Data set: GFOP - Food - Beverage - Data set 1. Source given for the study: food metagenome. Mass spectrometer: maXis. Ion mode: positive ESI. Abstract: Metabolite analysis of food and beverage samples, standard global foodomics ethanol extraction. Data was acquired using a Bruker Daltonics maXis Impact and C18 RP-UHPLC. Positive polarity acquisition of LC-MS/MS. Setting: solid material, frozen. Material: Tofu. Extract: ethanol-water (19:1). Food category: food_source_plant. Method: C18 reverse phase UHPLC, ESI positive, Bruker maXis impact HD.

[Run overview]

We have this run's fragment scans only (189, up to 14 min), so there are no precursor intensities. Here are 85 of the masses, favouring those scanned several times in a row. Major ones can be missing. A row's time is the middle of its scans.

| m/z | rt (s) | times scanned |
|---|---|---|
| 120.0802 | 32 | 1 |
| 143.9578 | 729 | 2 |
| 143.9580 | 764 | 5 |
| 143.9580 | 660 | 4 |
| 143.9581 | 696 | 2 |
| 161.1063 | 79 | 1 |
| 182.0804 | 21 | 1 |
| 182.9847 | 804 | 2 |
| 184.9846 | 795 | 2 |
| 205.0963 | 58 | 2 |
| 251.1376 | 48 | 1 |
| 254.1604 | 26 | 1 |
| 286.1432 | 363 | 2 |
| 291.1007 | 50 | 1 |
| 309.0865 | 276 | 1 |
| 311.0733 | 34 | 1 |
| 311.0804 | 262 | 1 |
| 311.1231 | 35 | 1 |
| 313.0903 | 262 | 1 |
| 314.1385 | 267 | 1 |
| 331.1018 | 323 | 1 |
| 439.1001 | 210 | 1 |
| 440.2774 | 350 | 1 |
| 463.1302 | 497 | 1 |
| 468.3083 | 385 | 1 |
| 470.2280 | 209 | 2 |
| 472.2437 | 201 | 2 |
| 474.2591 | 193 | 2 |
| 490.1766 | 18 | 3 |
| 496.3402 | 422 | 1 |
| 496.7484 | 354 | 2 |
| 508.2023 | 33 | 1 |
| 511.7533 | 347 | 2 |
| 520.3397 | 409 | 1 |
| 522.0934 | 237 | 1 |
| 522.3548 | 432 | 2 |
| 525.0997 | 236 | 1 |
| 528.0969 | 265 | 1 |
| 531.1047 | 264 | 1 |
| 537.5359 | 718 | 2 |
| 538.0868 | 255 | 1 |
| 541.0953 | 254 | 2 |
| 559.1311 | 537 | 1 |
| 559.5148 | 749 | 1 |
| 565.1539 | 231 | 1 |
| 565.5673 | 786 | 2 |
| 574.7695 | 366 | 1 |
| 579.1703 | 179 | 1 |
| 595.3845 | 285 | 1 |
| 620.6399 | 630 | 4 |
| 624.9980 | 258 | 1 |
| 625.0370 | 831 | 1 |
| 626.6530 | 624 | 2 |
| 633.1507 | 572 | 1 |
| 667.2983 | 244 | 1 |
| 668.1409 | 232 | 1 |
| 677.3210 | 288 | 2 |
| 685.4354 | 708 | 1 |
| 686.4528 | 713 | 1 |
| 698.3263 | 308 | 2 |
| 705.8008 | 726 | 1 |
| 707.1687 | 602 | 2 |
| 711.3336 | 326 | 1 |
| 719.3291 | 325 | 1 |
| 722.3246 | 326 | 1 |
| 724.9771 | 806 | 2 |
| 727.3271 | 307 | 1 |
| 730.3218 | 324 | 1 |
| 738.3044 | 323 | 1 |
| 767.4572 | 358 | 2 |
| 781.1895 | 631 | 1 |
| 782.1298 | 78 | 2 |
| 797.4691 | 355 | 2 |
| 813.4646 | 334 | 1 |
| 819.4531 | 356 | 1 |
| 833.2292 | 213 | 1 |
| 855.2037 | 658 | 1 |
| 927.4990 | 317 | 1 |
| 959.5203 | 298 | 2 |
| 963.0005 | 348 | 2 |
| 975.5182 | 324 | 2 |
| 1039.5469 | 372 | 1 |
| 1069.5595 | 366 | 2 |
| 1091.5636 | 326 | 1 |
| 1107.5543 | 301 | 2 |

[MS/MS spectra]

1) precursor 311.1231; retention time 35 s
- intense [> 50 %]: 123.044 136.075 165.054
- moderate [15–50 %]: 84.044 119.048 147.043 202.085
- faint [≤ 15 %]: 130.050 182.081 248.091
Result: Glutamyltyrosine, C14H18N2O6, [M+H]+, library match (level 2). SMILES NC(CCC(=O)NC(Cc1ccc(O)cc1)C(=O)O)C(=O)O. Belongs to Organic acids and derivatives > Carboxylic acids and derivatives.
Annotated peaks:
  248.091: C13H14NO4+ (CH5NO2 lost)
  202.085: C12H12NO2+
  182.081: C9H12NO3+
  165.054: C9H9O3+
  147.043: C9H7O2+
  136.075: C8H10NO+ tyrosine immonium
  130.050: C5H8NO3+
  123.044: C7H7O2+
  119.048: C8H7O+
  84.044: C4H6NO+

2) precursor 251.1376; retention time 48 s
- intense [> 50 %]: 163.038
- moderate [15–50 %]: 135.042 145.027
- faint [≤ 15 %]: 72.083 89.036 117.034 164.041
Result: [M+H]+ of C13H18N2O3; a weak lead is Caffeoyl putrescin, NCCCCNC(=O)C=Cc1ccc(O)c(O)c1 or something close to it. A better scan would help confirm this.
Candidates for C13H18N2O3 [M+H]+, with the chance of each:
  Caffeoyl putrescin, NCCCCNC(=O)C=Cc1ccc(O)c(O)c1: 0.43
  other: 0.57
Annotated peaks:
  163.038: C9H7O3+ (C4H12N2 lost)
  117.034: C8H5O+

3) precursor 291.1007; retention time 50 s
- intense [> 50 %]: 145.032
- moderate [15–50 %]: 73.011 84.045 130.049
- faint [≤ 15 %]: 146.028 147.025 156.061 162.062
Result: [M+H]+ of C11H18N2O5S; best candidate, uncertain: CC=CSCC(NC(=O)CCC(N)C(=O)O)C(=O)O. Class: Carboxylic acids and derivatives.
Candidates for C11H18N2O5S [M+H]+, with the chance of each:
  CC=CSCC(NC(=O)CCC(N)C(=O)O)C(=O)O: 0.63
  other: 0.37
Annotated peaks:
  147.025: C9H7S+
  145.032: C6H9O2S+
  130.049: C5H8NO3+
  84.045: C4H6NO+
  73.011: C3H5S+

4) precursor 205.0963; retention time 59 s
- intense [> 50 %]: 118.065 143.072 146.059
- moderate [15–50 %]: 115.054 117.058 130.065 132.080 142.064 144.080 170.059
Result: Neutral formula C11H12N2O2 ([M+H]+); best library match Tryptophan, SMILES c1cccc2[nH]cc(CC(N)C(=O)O)c12. Stereochemistry is not determined. Class: Indoles and derivatives.
Annotated peaks:
  170.059: C11H8NO+ (H2O + NH3 lost)
  146.059: C9H8NO+ (C2H5NO lost)
  144.080: C10H10N+ (CH3NO2 lost)
  142.064: C10H8N+ (CH5NO2 lost)
  132.080: C9H10N+ (C2H3NO2 lost)
  130.065: C9H8N+ indolylmethyl (quinolinium)
  118.065: C8H8N+ (C3H5NO2 lost)
  115.054: C9H7+ (C2H6N2O2 lost)

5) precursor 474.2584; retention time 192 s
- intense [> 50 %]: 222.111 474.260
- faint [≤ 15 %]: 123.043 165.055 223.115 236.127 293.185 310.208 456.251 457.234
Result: [M+H]+ of C25H35N3O6, probably Di-dihydrocaffeoyl spermidine, O=C(CCc1ccc(O)c(O)c1)NCCCCNCCCNC(=O)CCc1ccc(O)c(O)c1. Class: Phenols.
Candidates for C25H35N3O6 [M+H]+, with the chance of each:
  Di-dihydrocaffeoyl spermidine, O=C(CCc1ccc(O)c(O)c1)NCCCCNCCCNC(=O)CCc1ccc(O)c(O)c1: 0.80
  NCCCCN(CCCNC(=O)CCc1ccc(O)c(O)c1)C(=O)CCc1ccc(O)c(O)c1: 0.06
  NCCCNCCCCN(C(=O)CCc1ccc(O)c(O)c1)C(=O)CCc1ccc(O)c(O)c1: 0.03
  NCCCN(CCCCNC(=O)CCc1ccc(O)c(O)c1)C(=O)CCc1ccc(O)c(O)c1: 0.03
  other: 0.08
Annotated peaks:
  474.260: precursor
  293.185: C16H25N2O3+
  236.127: C13H18NO3+
  222.111: C12H16NO3+
  165.055: C9H9O3+
  123.043: C7H7O2+

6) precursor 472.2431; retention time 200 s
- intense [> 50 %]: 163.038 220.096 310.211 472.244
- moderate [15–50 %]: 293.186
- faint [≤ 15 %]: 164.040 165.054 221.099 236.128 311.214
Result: [M+H]+ of C25H33N3O6; best candidate, uncertain: O=C(C=Cc1ccc(O)c(O)c1)NCCCNCCCCNC(=O)CCc1ccc(O)c(O)c1. Class: Phenols.
Candidates for C25H33N3O6 [M+H]+, with the chance of each:
  O=C(C=Cc1ccc(O)c(O)c1)NCCCNCCCCNC(=O)CCc1ccc(O)c(O)c1: 0.64
  other: 0.36
Annotated peaks:
  472.244: precursor
  310.211: C16H28N3O3+
  293.186: C16H25N2O3+
  236.128: C13H18NO3+
  220.096: C12H14NO3+
  165.054: C9H9O3+
  163.038: C9H7O3+

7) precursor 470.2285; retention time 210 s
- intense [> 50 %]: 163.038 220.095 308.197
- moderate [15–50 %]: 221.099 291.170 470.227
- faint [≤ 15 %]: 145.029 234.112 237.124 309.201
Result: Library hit: Di-caffeoyl-spermidine; C25H31N3O6; [M+H]+; O=C(C=Cc1ccc(O)c(O)c1)NCCCCNCCCNC(=O)C=Cc1ccc(O)c(O)c1. Stereochemistry is not determined.
Annotated peaks:
  470.227: precursor
  308.197: C16H26N3O3+
  291.170: C16H23N2O3+
  234.112: C13H16NO3+
  220.095: C12H14NO3+
  163.038: C9H7O3+ caffeoyl acylium

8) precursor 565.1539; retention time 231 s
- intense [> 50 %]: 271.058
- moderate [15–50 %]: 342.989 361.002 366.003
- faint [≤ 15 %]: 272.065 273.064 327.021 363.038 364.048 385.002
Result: [M+H]+ of C26H28O14; probably Apiin, O=c1cc(-c2ccc(O)cc2)oc2cc(OC3OC(CO)C(O)C(O)C3OC3OCC(O)(CO)C3O)cc(O)c12 or a near isomer. Class: Flavonoids.
Annotated peaks:
  385.002: C14H9O13+
  361.002: C12H9O13+
  342.989: C12H7O12+
  271.058: C15H11O5+

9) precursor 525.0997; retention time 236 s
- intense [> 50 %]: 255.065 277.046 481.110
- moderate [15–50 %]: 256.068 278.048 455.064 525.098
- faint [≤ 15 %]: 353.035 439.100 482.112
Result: [M+Na]+ of C24H22O12; probably Malonyldaidzin, O=C(O)CC(=O)OCC1OC(Oc2ccc3c(=O)c(-c4ccc(O)cc4)coc3c2)C(O)C(O)C1O or a near isomer.
Candidates for C24H22O12 [M+Na]+, with the chance of each:
  Malonyldaidzin, O=C(O)CC(=O)OCC1OC(Oc2ccc3c(=O)c(-c4ccc(O)cc4)coc3c2)C(O)C(O)C1O: 0.42
  O=C(O)CC(=O)OCC1OC(Oc2cc(O)c3c(=O)c(-c4ccccc4)coc3c2)C(O)C(O)C1O: 0.07
  other: 0.51
Annotated peaks:
  525.098: precursor
  481.110: C23H22NaO10+ (CO2 lost)
  277.046: C15H10NaO4+
  255.065: C15H11O4+

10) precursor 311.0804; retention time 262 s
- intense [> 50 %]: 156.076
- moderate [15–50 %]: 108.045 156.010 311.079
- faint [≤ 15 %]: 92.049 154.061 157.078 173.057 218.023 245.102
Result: [M+H]+ of C12H14N4O4S, probably Sulfadimethoxine, COc1cc(NS(=O)(=O)c2ccc(N)cc2)nc(OC)n1. Class: Benzene and substituted derivatives.
Candidates for C12H14N4O4S [M+H]+, with the chance of each:
  Sulfadimethoxine, COc1cc(NS(=O)(=O)c2ccc(N)cc2)nc(OC)n1: 0.78
  sulphamoprine, COc1cc(OC)nc(NS(=O)(=O)c2ccc(N)cc2)n1: 0.09
  Sulfadoxine, COc1ncnc(NS(=O)(=O)c2ccc(N)cc2)c1OC: 0.05
  other: 0.08
Annotated peaks:
  311.079: precursor
  245.102: C12H13N4O2+ (H2O2S lost)
  218.023: C6H8N3O4S+ (C6H7N lost)
  156.076: C6H10N3O2+
  156.010: C6H6NO2S+
  154.061: C6H8N3O2+
  108.045: C6H6NO+
  92.049: C6H6N+

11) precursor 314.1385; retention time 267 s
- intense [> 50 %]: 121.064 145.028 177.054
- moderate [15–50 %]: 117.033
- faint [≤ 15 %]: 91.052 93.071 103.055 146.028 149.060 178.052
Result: Putatively feruloyltyramine (C18H19NO4, [M+H]+): COc1cc(C=CC(O)=NCCc2ccc(O)cc2)ccc1O. Compound class: Benzenoids / Phenols.
Annotated peaks:
  177.054: C10H9O3+
  149.060: C9H9O2+
  145.028: C9H5O2+
  121.064: C8H9O+
  117.033: C8H5O+
  103.055: C8H7+
  93.071: C7H9+

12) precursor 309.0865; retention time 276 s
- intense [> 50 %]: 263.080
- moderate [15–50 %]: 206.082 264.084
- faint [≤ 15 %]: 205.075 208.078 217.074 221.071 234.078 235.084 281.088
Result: [M+H]+ of C17H12N2O4, probably Flazin, O=C(O)c1cc2c([nH]c3ccccc32)c(-c2ccc(CO)o2)n1. Class: Harmala alkaloids.
Candidates for C17H12N2O4 [M+H]+, with the chance of each:
  Flazin, O=C(O)c1cc2c([nH]c3ccccc32)c(-c2ccc(CO)o2)n1: 0.81
  other: 0.19
Annotated peaks:
  263.080: C16H11N2O2+ (CH2O2 lost)
  235.084: C15H11N2O+ (C2H2O3 lost)
  221.071: C14H9N2O+ (C3H4O3 lost)
  217.074: C15H9N2+ (C2H4O4 lost)
  205.075: C14H9N2+

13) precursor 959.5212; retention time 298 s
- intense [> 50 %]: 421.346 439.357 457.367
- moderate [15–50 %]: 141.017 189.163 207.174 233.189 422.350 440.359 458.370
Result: [M+H]+ of C48H78O19; a weak lead is CC1OC(OC2C(OC3C(OC4CCC5(C)C(CCC6(C)C5CC=C5C7CC(C)(CO)CC(O)C7(C)CCC56C)C4(C)CO)OC(C(=O)O)C(O)C3O)OC(CO)C(O)C2O)C(O)C(O)C1O or something close to it.
Candidates for C48H78O19 [M+H]+, with the chance of each:
  CC1OC(OC2C(OC3C(OC4CCC5(C)C(CCC6(C)C5CC=C5C7CC(C)(CO)CC(O)C7(C)CCC56C)C4(C)CO)OC(C(=O)O)C(O)C3O)OC(CO)C(O)C2O)C(O)C(O)C1O: 0.26
  soyasaponin A3, CC1OC(OC2C(OC3C(OC4CCC5(C)C(CCC6(C)C5CC=C5C7CC(C)(C)C(O)C(O)C7(C)CCC56C)C4(C)CO)OC(C(=O)O)C(O)C3O)OC(CO)C(O)C2O)C(O)C(O)C1O: 0.11
  CC1OC(OC2C(OC3C(OC4CCC5(C)C(CCC6(C)C5CC=C5C7CC(C)(CO)C(C)C(O)C7(C)CCC56C)C4CO)OC(C(=O)O)C(O)C3O)OC(CO)C(O)C2O)C(O)C(O)C1O: 0.05
  other: 0.58
Annotated peaks:
  457.367: C30H49O3+
  439.357: C30H47O2+
  421.346: C30H45O+
  233.189: C16H25O+
  207.174: C14H23O+
  189.163: C14H21+
  141.017: C6H5O4+

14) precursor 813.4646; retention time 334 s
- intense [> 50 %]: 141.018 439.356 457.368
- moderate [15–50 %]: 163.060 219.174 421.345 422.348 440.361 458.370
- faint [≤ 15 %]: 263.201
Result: [M+H]+ of C42H68O15; a weak lead is Kudzusaponin SA1, CC1(C)CC2C3=CCC4C5(C)CCC(OC6OC(C(=O)O)C(O)C(O)C6OC6OC(CO)C(O)C(O)C6O)C(C)(CO)C5CCC4(C)C3(C)CCC2(C)C(O)C1O or something close to it.
Candidates for C42H68O15 [M+H]+, with the chance of each:
  Kudzusaponin SA1, CC1(C)CC2C3=CCC4C5(C)CCC(OC6OC(C(=O)O)C(O)C(O)C6OC6OC(CO)C(O)C(O)C6O)C(C)(CO)C5CCC4(C)C3(C)CCC2(C)C(O)C1O: 0.35
  CC1(CO)CCC2(CO)C(O)CC3(C)C(=CCC4C5(C)CCC(OC6OC(C(=O)O)C(O)C(OC7OC(CO)C(O)C(O)C7O)C6O)C(C)(C)C5CCC43C)C2C1: 0.04
  CC1(CO)CC(O)C2(C)CCC3(C)C(=CCC4C5(C)CCC(OC6OC(C(=O)O)C(O)C(O)C6OC6OC(CO)C(O)C(O)C6O)C(C)(CO)C5CCC43C)C2C1: 0.04
  other: 0.57
Annotated peaks:
  457.368: C30H49O3+
  439.356: C30H47O2+
  421.345: C30H45O+
  263.201: C17H27O2+
  219.174: C15H23O+
  163.060: C6H11O5+
  141.018: C6H5O4+

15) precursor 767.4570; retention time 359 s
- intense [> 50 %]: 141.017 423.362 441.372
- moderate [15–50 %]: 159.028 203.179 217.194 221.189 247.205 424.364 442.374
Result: [M+H]+ of C41H66O13; probably Soyasaponin IV, CC1(C)CC(O)C2(C)CCC3(C)C(=CCC4C5(C)CCC(OC6OC(C(=O)O)C(O)C(O)C6OC6OCC(O)C(O)C6O)C(C)(CO)C5CCC43C)C2C1 or a near isomer.
Candidates for C41H66O13 [M+H]+, with the chance of each:
  Soyasaponin IV, CC1(C)CC(O)C2(C)CCC3(C)C(=CCC4C5(C)CCC(OC6OC(C(=O)O)C(O)C(O)C6OC6OCC(O)C(O)C6O)C(C)(CO)C5CCC43C)C2C1: 0.31
  CC1(C)CC(O)C2(C)CCC3(C)C(=CCC4C5(C)CCC(OC6OC(C(=O)O)C(O)C(O)C6OC6OC(CO)C(O)C6O)C(C)(CO)C5CCC43C)C2C1: 0.05
  other: 0.64
Annotated peaks:
  441.372: C30H49O2+
  423.362: C30H47O+
  247.205: C17H27O+
  221.189: C15H25O+
  217.194: C16H25+
  203.179: C15H23+
  159.028: C6H7O5+
  141.017: C6H5O4+

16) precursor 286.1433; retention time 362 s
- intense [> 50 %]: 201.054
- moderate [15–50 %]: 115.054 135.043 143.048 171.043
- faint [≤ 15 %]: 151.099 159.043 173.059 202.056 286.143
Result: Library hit: Piperine; C17H19NO3; [M+H]+; C(C=Cc1ccc2c(c1)OCO2)=CC(=O)N1CCCCC1. Stereochemistry is not determined. Compound class: Alkaloids and derivatives.
Annotated peaks:
  286.143: precursor
  201.054: C12H9O3+ (C5H11N lost)
  173.059: C11H9O2+
  171.043: C11H7O2+
  159.043: C10H7O2+
  143.048: C10H7O+
  135.043: C8H7O2+
  115.054: C9H7+

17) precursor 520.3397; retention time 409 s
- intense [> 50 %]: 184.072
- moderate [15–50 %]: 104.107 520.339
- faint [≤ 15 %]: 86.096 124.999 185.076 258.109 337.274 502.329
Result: Lipid: LPC 18:2 (C26H50NO7P, [M+H]+). Double-bond position and branching are not determined.
Annotated peaks:
  520.339: precursor
  502.329: C26H49NO6P+ (H2O lost)
  184.072: C5H15NO4P+
  124.999: C2H6O4P+
  104.107: C5H14NO+
  86.096: C5H12N+

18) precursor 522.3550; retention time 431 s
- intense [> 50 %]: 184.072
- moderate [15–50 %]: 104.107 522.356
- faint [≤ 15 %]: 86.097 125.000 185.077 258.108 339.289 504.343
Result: Lipid: LPC 18:1 (C26H52NO7P, [M+H]+). The chain is known only by its carbons and double bonds.
Annotated peaks:
  522.356: precursor
  339.289: C21H39O3+
  184.072: C5H15NO4P+
  125.000: C2H6O4P+
  104.107: C5H14NO+

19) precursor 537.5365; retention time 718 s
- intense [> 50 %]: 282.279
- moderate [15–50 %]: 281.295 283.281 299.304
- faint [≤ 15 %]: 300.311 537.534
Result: [M+H]+ of C34H68N2O2; a weak lead is N-[2-(hexadecanoylamino)ethyl]hexadecanamide, CCCCCCCCCCCCCCCC(=O)NCCNC(=O)CCCCCCCCCCCCCCC or something close to it. Class: Fatty Acyls.
Annotated peaks:
  537.534: precursor
  299.304: C18H39N2O+
  282.279: C18H36NO+
  281.295: C18H37N2+

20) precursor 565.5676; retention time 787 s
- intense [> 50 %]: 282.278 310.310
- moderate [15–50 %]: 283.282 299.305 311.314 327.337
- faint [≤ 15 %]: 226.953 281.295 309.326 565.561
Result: [M+H]+ of C36H72N2O2; a weak lead is N-[2-(hexadecanoylamino)ethyl]octadecanamide, CCCCCCCCCCCCCCCCCC(=O)NCCNC(=O)CCCCCCCCCCCCCCC or something close to it. Class: Fatty Acyls.
Annotated peaks:
  565.561: precursor
  327.337: C20H43N2O+
  310.310: C20H40NO+
  309.326: C20H41N2+
  299.305: C18H39N2O+
  282.278: C18H36NO+
  281.295: C18H37N2+

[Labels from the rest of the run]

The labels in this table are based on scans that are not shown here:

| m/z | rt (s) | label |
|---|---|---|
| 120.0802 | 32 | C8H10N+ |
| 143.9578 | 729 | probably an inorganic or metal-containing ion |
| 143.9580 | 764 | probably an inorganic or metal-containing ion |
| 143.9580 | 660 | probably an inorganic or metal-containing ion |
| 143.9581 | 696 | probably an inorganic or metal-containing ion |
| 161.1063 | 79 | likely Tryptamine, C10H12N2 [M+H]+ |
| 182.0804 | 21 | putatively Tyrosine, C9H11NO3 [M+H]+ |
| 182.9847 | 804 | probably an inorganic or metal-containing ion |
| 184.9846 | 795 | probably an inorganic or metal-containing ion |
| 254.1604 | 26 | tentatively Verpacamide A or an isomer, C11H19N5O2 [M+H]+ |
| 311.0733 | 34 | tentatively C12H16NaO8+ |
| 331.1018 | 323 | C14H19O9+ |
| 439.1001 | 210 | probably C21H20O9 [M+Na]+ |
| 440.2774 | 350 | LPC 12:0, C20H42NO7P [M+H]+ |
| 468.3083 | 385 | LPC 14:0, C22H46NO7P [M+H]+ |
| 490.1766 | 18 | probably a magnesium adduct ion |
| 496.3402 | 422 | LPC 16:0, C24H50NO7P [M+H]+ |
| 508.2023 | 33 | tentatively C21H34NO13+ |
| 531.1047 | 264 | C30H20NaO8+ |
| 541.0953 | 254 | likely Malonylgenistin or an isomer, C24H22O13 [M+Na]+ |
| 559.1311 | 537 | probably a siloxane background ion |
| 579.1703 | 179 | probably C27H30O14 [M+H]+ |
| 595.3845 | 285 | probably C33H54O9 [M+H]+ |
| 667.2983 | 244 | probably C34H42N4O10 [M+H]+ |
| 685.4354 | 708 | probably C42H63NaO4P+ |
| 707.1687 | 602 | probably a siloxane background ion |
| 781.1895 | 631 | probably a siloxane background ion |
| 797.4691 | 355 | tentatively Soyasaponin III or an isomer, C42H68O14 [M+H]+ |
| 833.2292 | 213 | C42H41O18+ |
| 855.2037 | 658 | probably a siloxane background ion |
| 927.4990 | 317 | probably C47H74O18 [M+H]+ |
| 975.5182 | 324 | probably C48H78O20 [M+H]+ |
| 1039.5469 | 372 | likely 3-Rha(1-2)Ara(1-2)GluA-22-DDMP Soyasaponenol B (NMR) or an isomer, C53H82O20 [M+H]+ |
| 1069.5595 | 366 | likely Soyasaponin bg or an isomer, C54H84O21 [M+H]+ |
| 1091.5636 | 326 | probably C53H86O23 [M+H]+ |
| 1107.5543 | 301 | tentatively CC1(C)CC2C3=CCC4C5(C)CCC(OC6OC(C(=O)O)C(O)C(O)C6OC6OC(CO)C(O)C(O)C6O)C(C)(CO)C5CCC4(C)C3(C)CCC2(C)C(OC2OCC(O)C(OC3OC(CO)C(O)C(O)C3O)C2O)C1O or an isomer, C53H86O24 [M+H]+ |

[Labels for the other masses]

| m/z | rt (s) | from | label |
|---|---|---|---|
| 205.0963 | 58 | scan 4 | putatively Tryptophan, C11H12N2O2 [M+H]+ |
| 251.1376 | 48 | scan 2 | tentatively Caffeoyl putrescin or an isomer, C13H18N2O3 [M+H]+ |
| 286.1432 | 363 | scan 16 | putatively Piperine, C17H19NO3 [M+H]+ |
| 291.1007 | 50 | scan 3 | tentatively CC=CSCC(NC(=O)CCC(N)C(=O)O)C(=O)O, C11H18N2O5S [M+H]+ |
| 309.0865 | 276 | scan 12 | likely Flazin, C17H12N2O4 [M+H]+ |
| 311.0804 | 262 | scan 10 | likely Sulfadimethoxine, C12H14N4O4S [M+H]+, often an added standard |
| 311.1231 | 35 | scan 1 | putatively Glutamyltyrosine, C14H18N2O6 [M+H]+ |
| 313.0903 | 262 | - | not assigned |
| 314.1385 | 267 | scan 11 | putatively feruloyltyramine, C18H19NO4 [M+H]+ |
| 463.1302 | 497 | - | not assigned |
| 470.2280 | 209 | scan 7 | putatively Di-caffeoyl-spermidine, C25H31N3O6 [M+H]+ |
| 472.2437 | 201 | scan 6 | tentatively O=C(C=Cc1ccc(O)c(O)c1)NCCCNCCCCNC(=O)CCc1ccc(O)c(O)c1, C25H33N3O6 [M+H]+ |
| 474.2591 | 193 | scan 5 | likely Di-dihydrocaffeoyl spermidine, C25H35N3O6 [M+H]+ |
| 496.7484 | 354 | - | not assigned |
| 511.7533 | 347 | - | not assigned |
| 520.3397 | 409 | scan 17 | LPC 18:2, C26H50NO7P [M+H]+ |
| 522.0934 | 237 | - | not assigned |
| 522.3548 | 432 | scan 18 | LPC 18:1, C26H52NO7P [M+H]+ |
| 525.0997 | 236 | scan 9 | likely Malonyldaidzin or an isomer, C24H22O12 [M+Na]+ |
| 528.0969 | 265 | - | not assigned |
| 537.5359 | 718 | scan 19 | tentatively N-[2-(hexadecanoylamino)ethyl]hexadecanamide or an isomer, C34H68N2O2 [M+H]+, usually a lab contaminant |
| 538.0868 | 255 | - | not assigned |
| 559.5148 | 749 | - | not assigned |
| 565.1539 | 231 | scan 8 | likely Apiin or an isomer, C26H28O14 [M+H]+ |
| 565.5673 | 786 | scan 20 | tentatively N-[2-(hexadecanoylamino)ethyl]octadecanamide or an isomer, C36H72N2O2 [M+H]+, usually a lab contaminant |
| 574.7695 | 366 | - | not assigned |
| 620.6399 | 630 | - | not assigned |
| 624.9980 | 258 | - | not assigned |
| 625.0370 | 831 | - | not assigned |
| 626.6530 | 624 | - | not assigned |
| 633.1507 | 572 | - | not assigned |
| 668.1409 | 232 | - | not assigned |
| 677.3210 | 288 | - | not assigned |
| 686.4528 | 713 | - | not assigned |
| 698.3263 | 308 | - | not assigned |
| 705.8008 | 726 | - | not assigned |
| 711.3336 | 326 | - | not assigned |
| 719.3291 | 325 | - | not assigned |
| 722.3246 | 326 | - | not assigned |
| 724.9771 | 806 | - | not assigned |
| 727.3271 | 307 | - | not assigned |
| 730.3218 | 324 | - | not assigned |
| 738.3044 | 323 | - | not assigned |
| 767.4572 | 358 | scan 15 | likely Soyasaponin IV or an isomer, C41H66O13 [M+H]+ |
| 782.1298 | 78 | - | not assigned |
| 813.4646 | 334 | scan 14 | tentatively Kudzusaponin SA1 or an isomer, C42H68O15 [M+H]+ |
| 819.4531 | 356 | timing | probably [M+Na]+ of the molecule that gives 797.4691 (tentatively Soyasaponin III or an isomer) |
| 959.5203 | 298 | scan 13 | tentatively CC1OC(OC2C(OC3C(OC4CCC5(C)C(CCC6(C)C5CC=C5C7CC(C)(CO)CC(O)C7(C)CCC56C)C4(C)CO)OC(C(=O)O)C(O)C3O)OC(CO)C(O)C2O)C(O)C(O)C1O or an isomer, C48H78O19 [M+H]+ |
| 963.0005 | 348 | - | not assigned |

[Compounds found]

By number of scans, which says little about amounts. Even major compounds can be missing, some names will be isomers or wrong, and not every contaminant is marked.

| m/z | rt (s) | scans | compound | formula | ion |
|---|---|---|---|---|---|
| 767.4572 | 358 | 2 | likely Soyasaponin IV or an isomer | C41H66O13 | [M+H]+ |
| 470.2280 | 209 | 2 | putatively Di-caffeoyl-spermidine | C25H31N3O6 | [M+H]+ |
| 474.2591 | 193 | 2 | likely Di-dihydrocaffeoyl spermidine | C25H35N3O6 | [M+H]+ |
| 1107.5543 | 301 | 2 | tentatively CC1(C)CC2C3=CCC4C5(C)CCC(OC6OC(C(=O)O)C(O)C(O)C6OC6OC(CO)C(O)C(O)C6O)C(C)(CO)C5CCC4(C)C3(C)CCC2(C)C(OC2OCC(O)C(OC3OC(CO)C(O)C(O)C3O)C2O)C1O or an isomer | C53H86O24 | [M+H]+ |
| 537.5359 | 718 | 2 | tentatively N-[2-(hexadecanoylamino)ethyl]hexadecanamide or an isomer, usually a lab contaminant | C34H68N2O2 | [M+H]+ |
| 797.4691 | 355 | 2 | tentatively Soyasaponin III or an isomer | C42H68O14 | [M+H]+ |
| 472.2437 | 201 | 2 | tentatively O=C(C=Cc1ccc(O)c(O)c1)NCCCNCCCCNC(=O)CCc1ccc(O)c(O)c1 | C25H33N3O6 | [M+H]+ |
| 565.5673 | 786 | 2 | tentatively N-[2-(hexadecanoylamino)ethyl]octadecanamide or an isomer, usually a lab contaminant | C36H72N2O2 | [M+H]+ |
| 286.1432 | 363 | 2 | putatively Piperine | C17H19NO3 | [M+H]+ |
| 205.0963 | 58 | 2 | putatively Tryptophan | C11H12N2O2 | [M+H]+ |
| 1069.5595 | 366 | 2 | likely Soyasaponin bg or an isomer | C54H84O21 | [M+H]+ |
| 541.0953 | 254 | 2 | likely Malonylgenistin or an isomer | C24H22O13 | [M+Na]+ |
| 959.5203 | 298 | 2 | tentatively CC1OC(OC2C(OC3C(OC4CCC5(C)C(CCC6(C)C5CC=C5C7CC(C)(CO)CC(O)C7(C)CCC56C)C4(C)CO)OC(C(=O)O)C(O)C3O)OC(CO)C(O)C2O)C(O)C(O)C1O or an isomer | C48H78O19 | [M+H]+ |
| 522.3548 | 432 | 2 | LPC 18:1 | C26H52NO7P | [M+H]+ |
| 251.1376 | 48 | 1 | tentatively Caffeoyl putrescin or an isomer | C13H18N2O3 | [M+H]+ |
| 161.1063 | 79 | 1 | likely Tryptamine | C10H12N2 | [M+H]+ |
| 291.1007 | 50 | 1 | tentatively CC=CSCC(NC(=O)CCC(N)C(=O)O)C(=O)O | C11H18N2O5S | [M+H]+ |
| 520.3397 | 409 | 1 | LPC 18:2 | C26H50NO7P | [M+H]+ |
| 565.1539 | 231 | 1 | likely Apiin or an isomer | C26H28O14 | [M+H]+ |
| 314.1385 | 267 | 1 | putatively feruloyltyramine | C18H19NO4 | [M+H]+ |
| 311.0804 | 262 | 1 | likely Sulfadimethoxine, often an added standard | C12H14N4O4S | [M+H]+ |
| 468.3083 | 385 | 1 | LPC 14:0 | C22H46NO7P | [M+H]+ |
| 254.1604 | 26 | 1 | tentatively Verpacamide A or an isomer | C11H19N5O2 | [M+H]+ |
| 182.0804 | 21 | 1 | putatively Tyrosine | C9H11NO3 | [M+H]+ |
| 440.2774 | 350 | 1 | LPC 12:0 | C20H42NO7P | [M+H]+ |
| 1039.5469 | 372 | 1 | likely 3-Rha(1-2)Ara(1-2)GluA-22-DDMP Soyasaponenol B (NMR) or an isomer | C53H82O20 | [M+H]+ |
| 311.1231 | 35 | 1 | putatively Glutamyltyrosine | C14H18N2O6 | [M+H]+ |
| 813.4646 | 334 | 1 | tentatively Kudzusaponin SA1 or an isomer | C42H68O15 | [M+H]+ |
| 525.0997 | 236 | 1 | likely Malonyldaidzin or an isomer | C24H22O12 | [M+Na]+ |
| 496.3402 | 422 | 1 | LPC 16:0 | C24H50NO7P | [M+H]+ |
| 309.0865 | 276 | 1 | likely Flazin | C17H12N2O4 | [M+H]+ |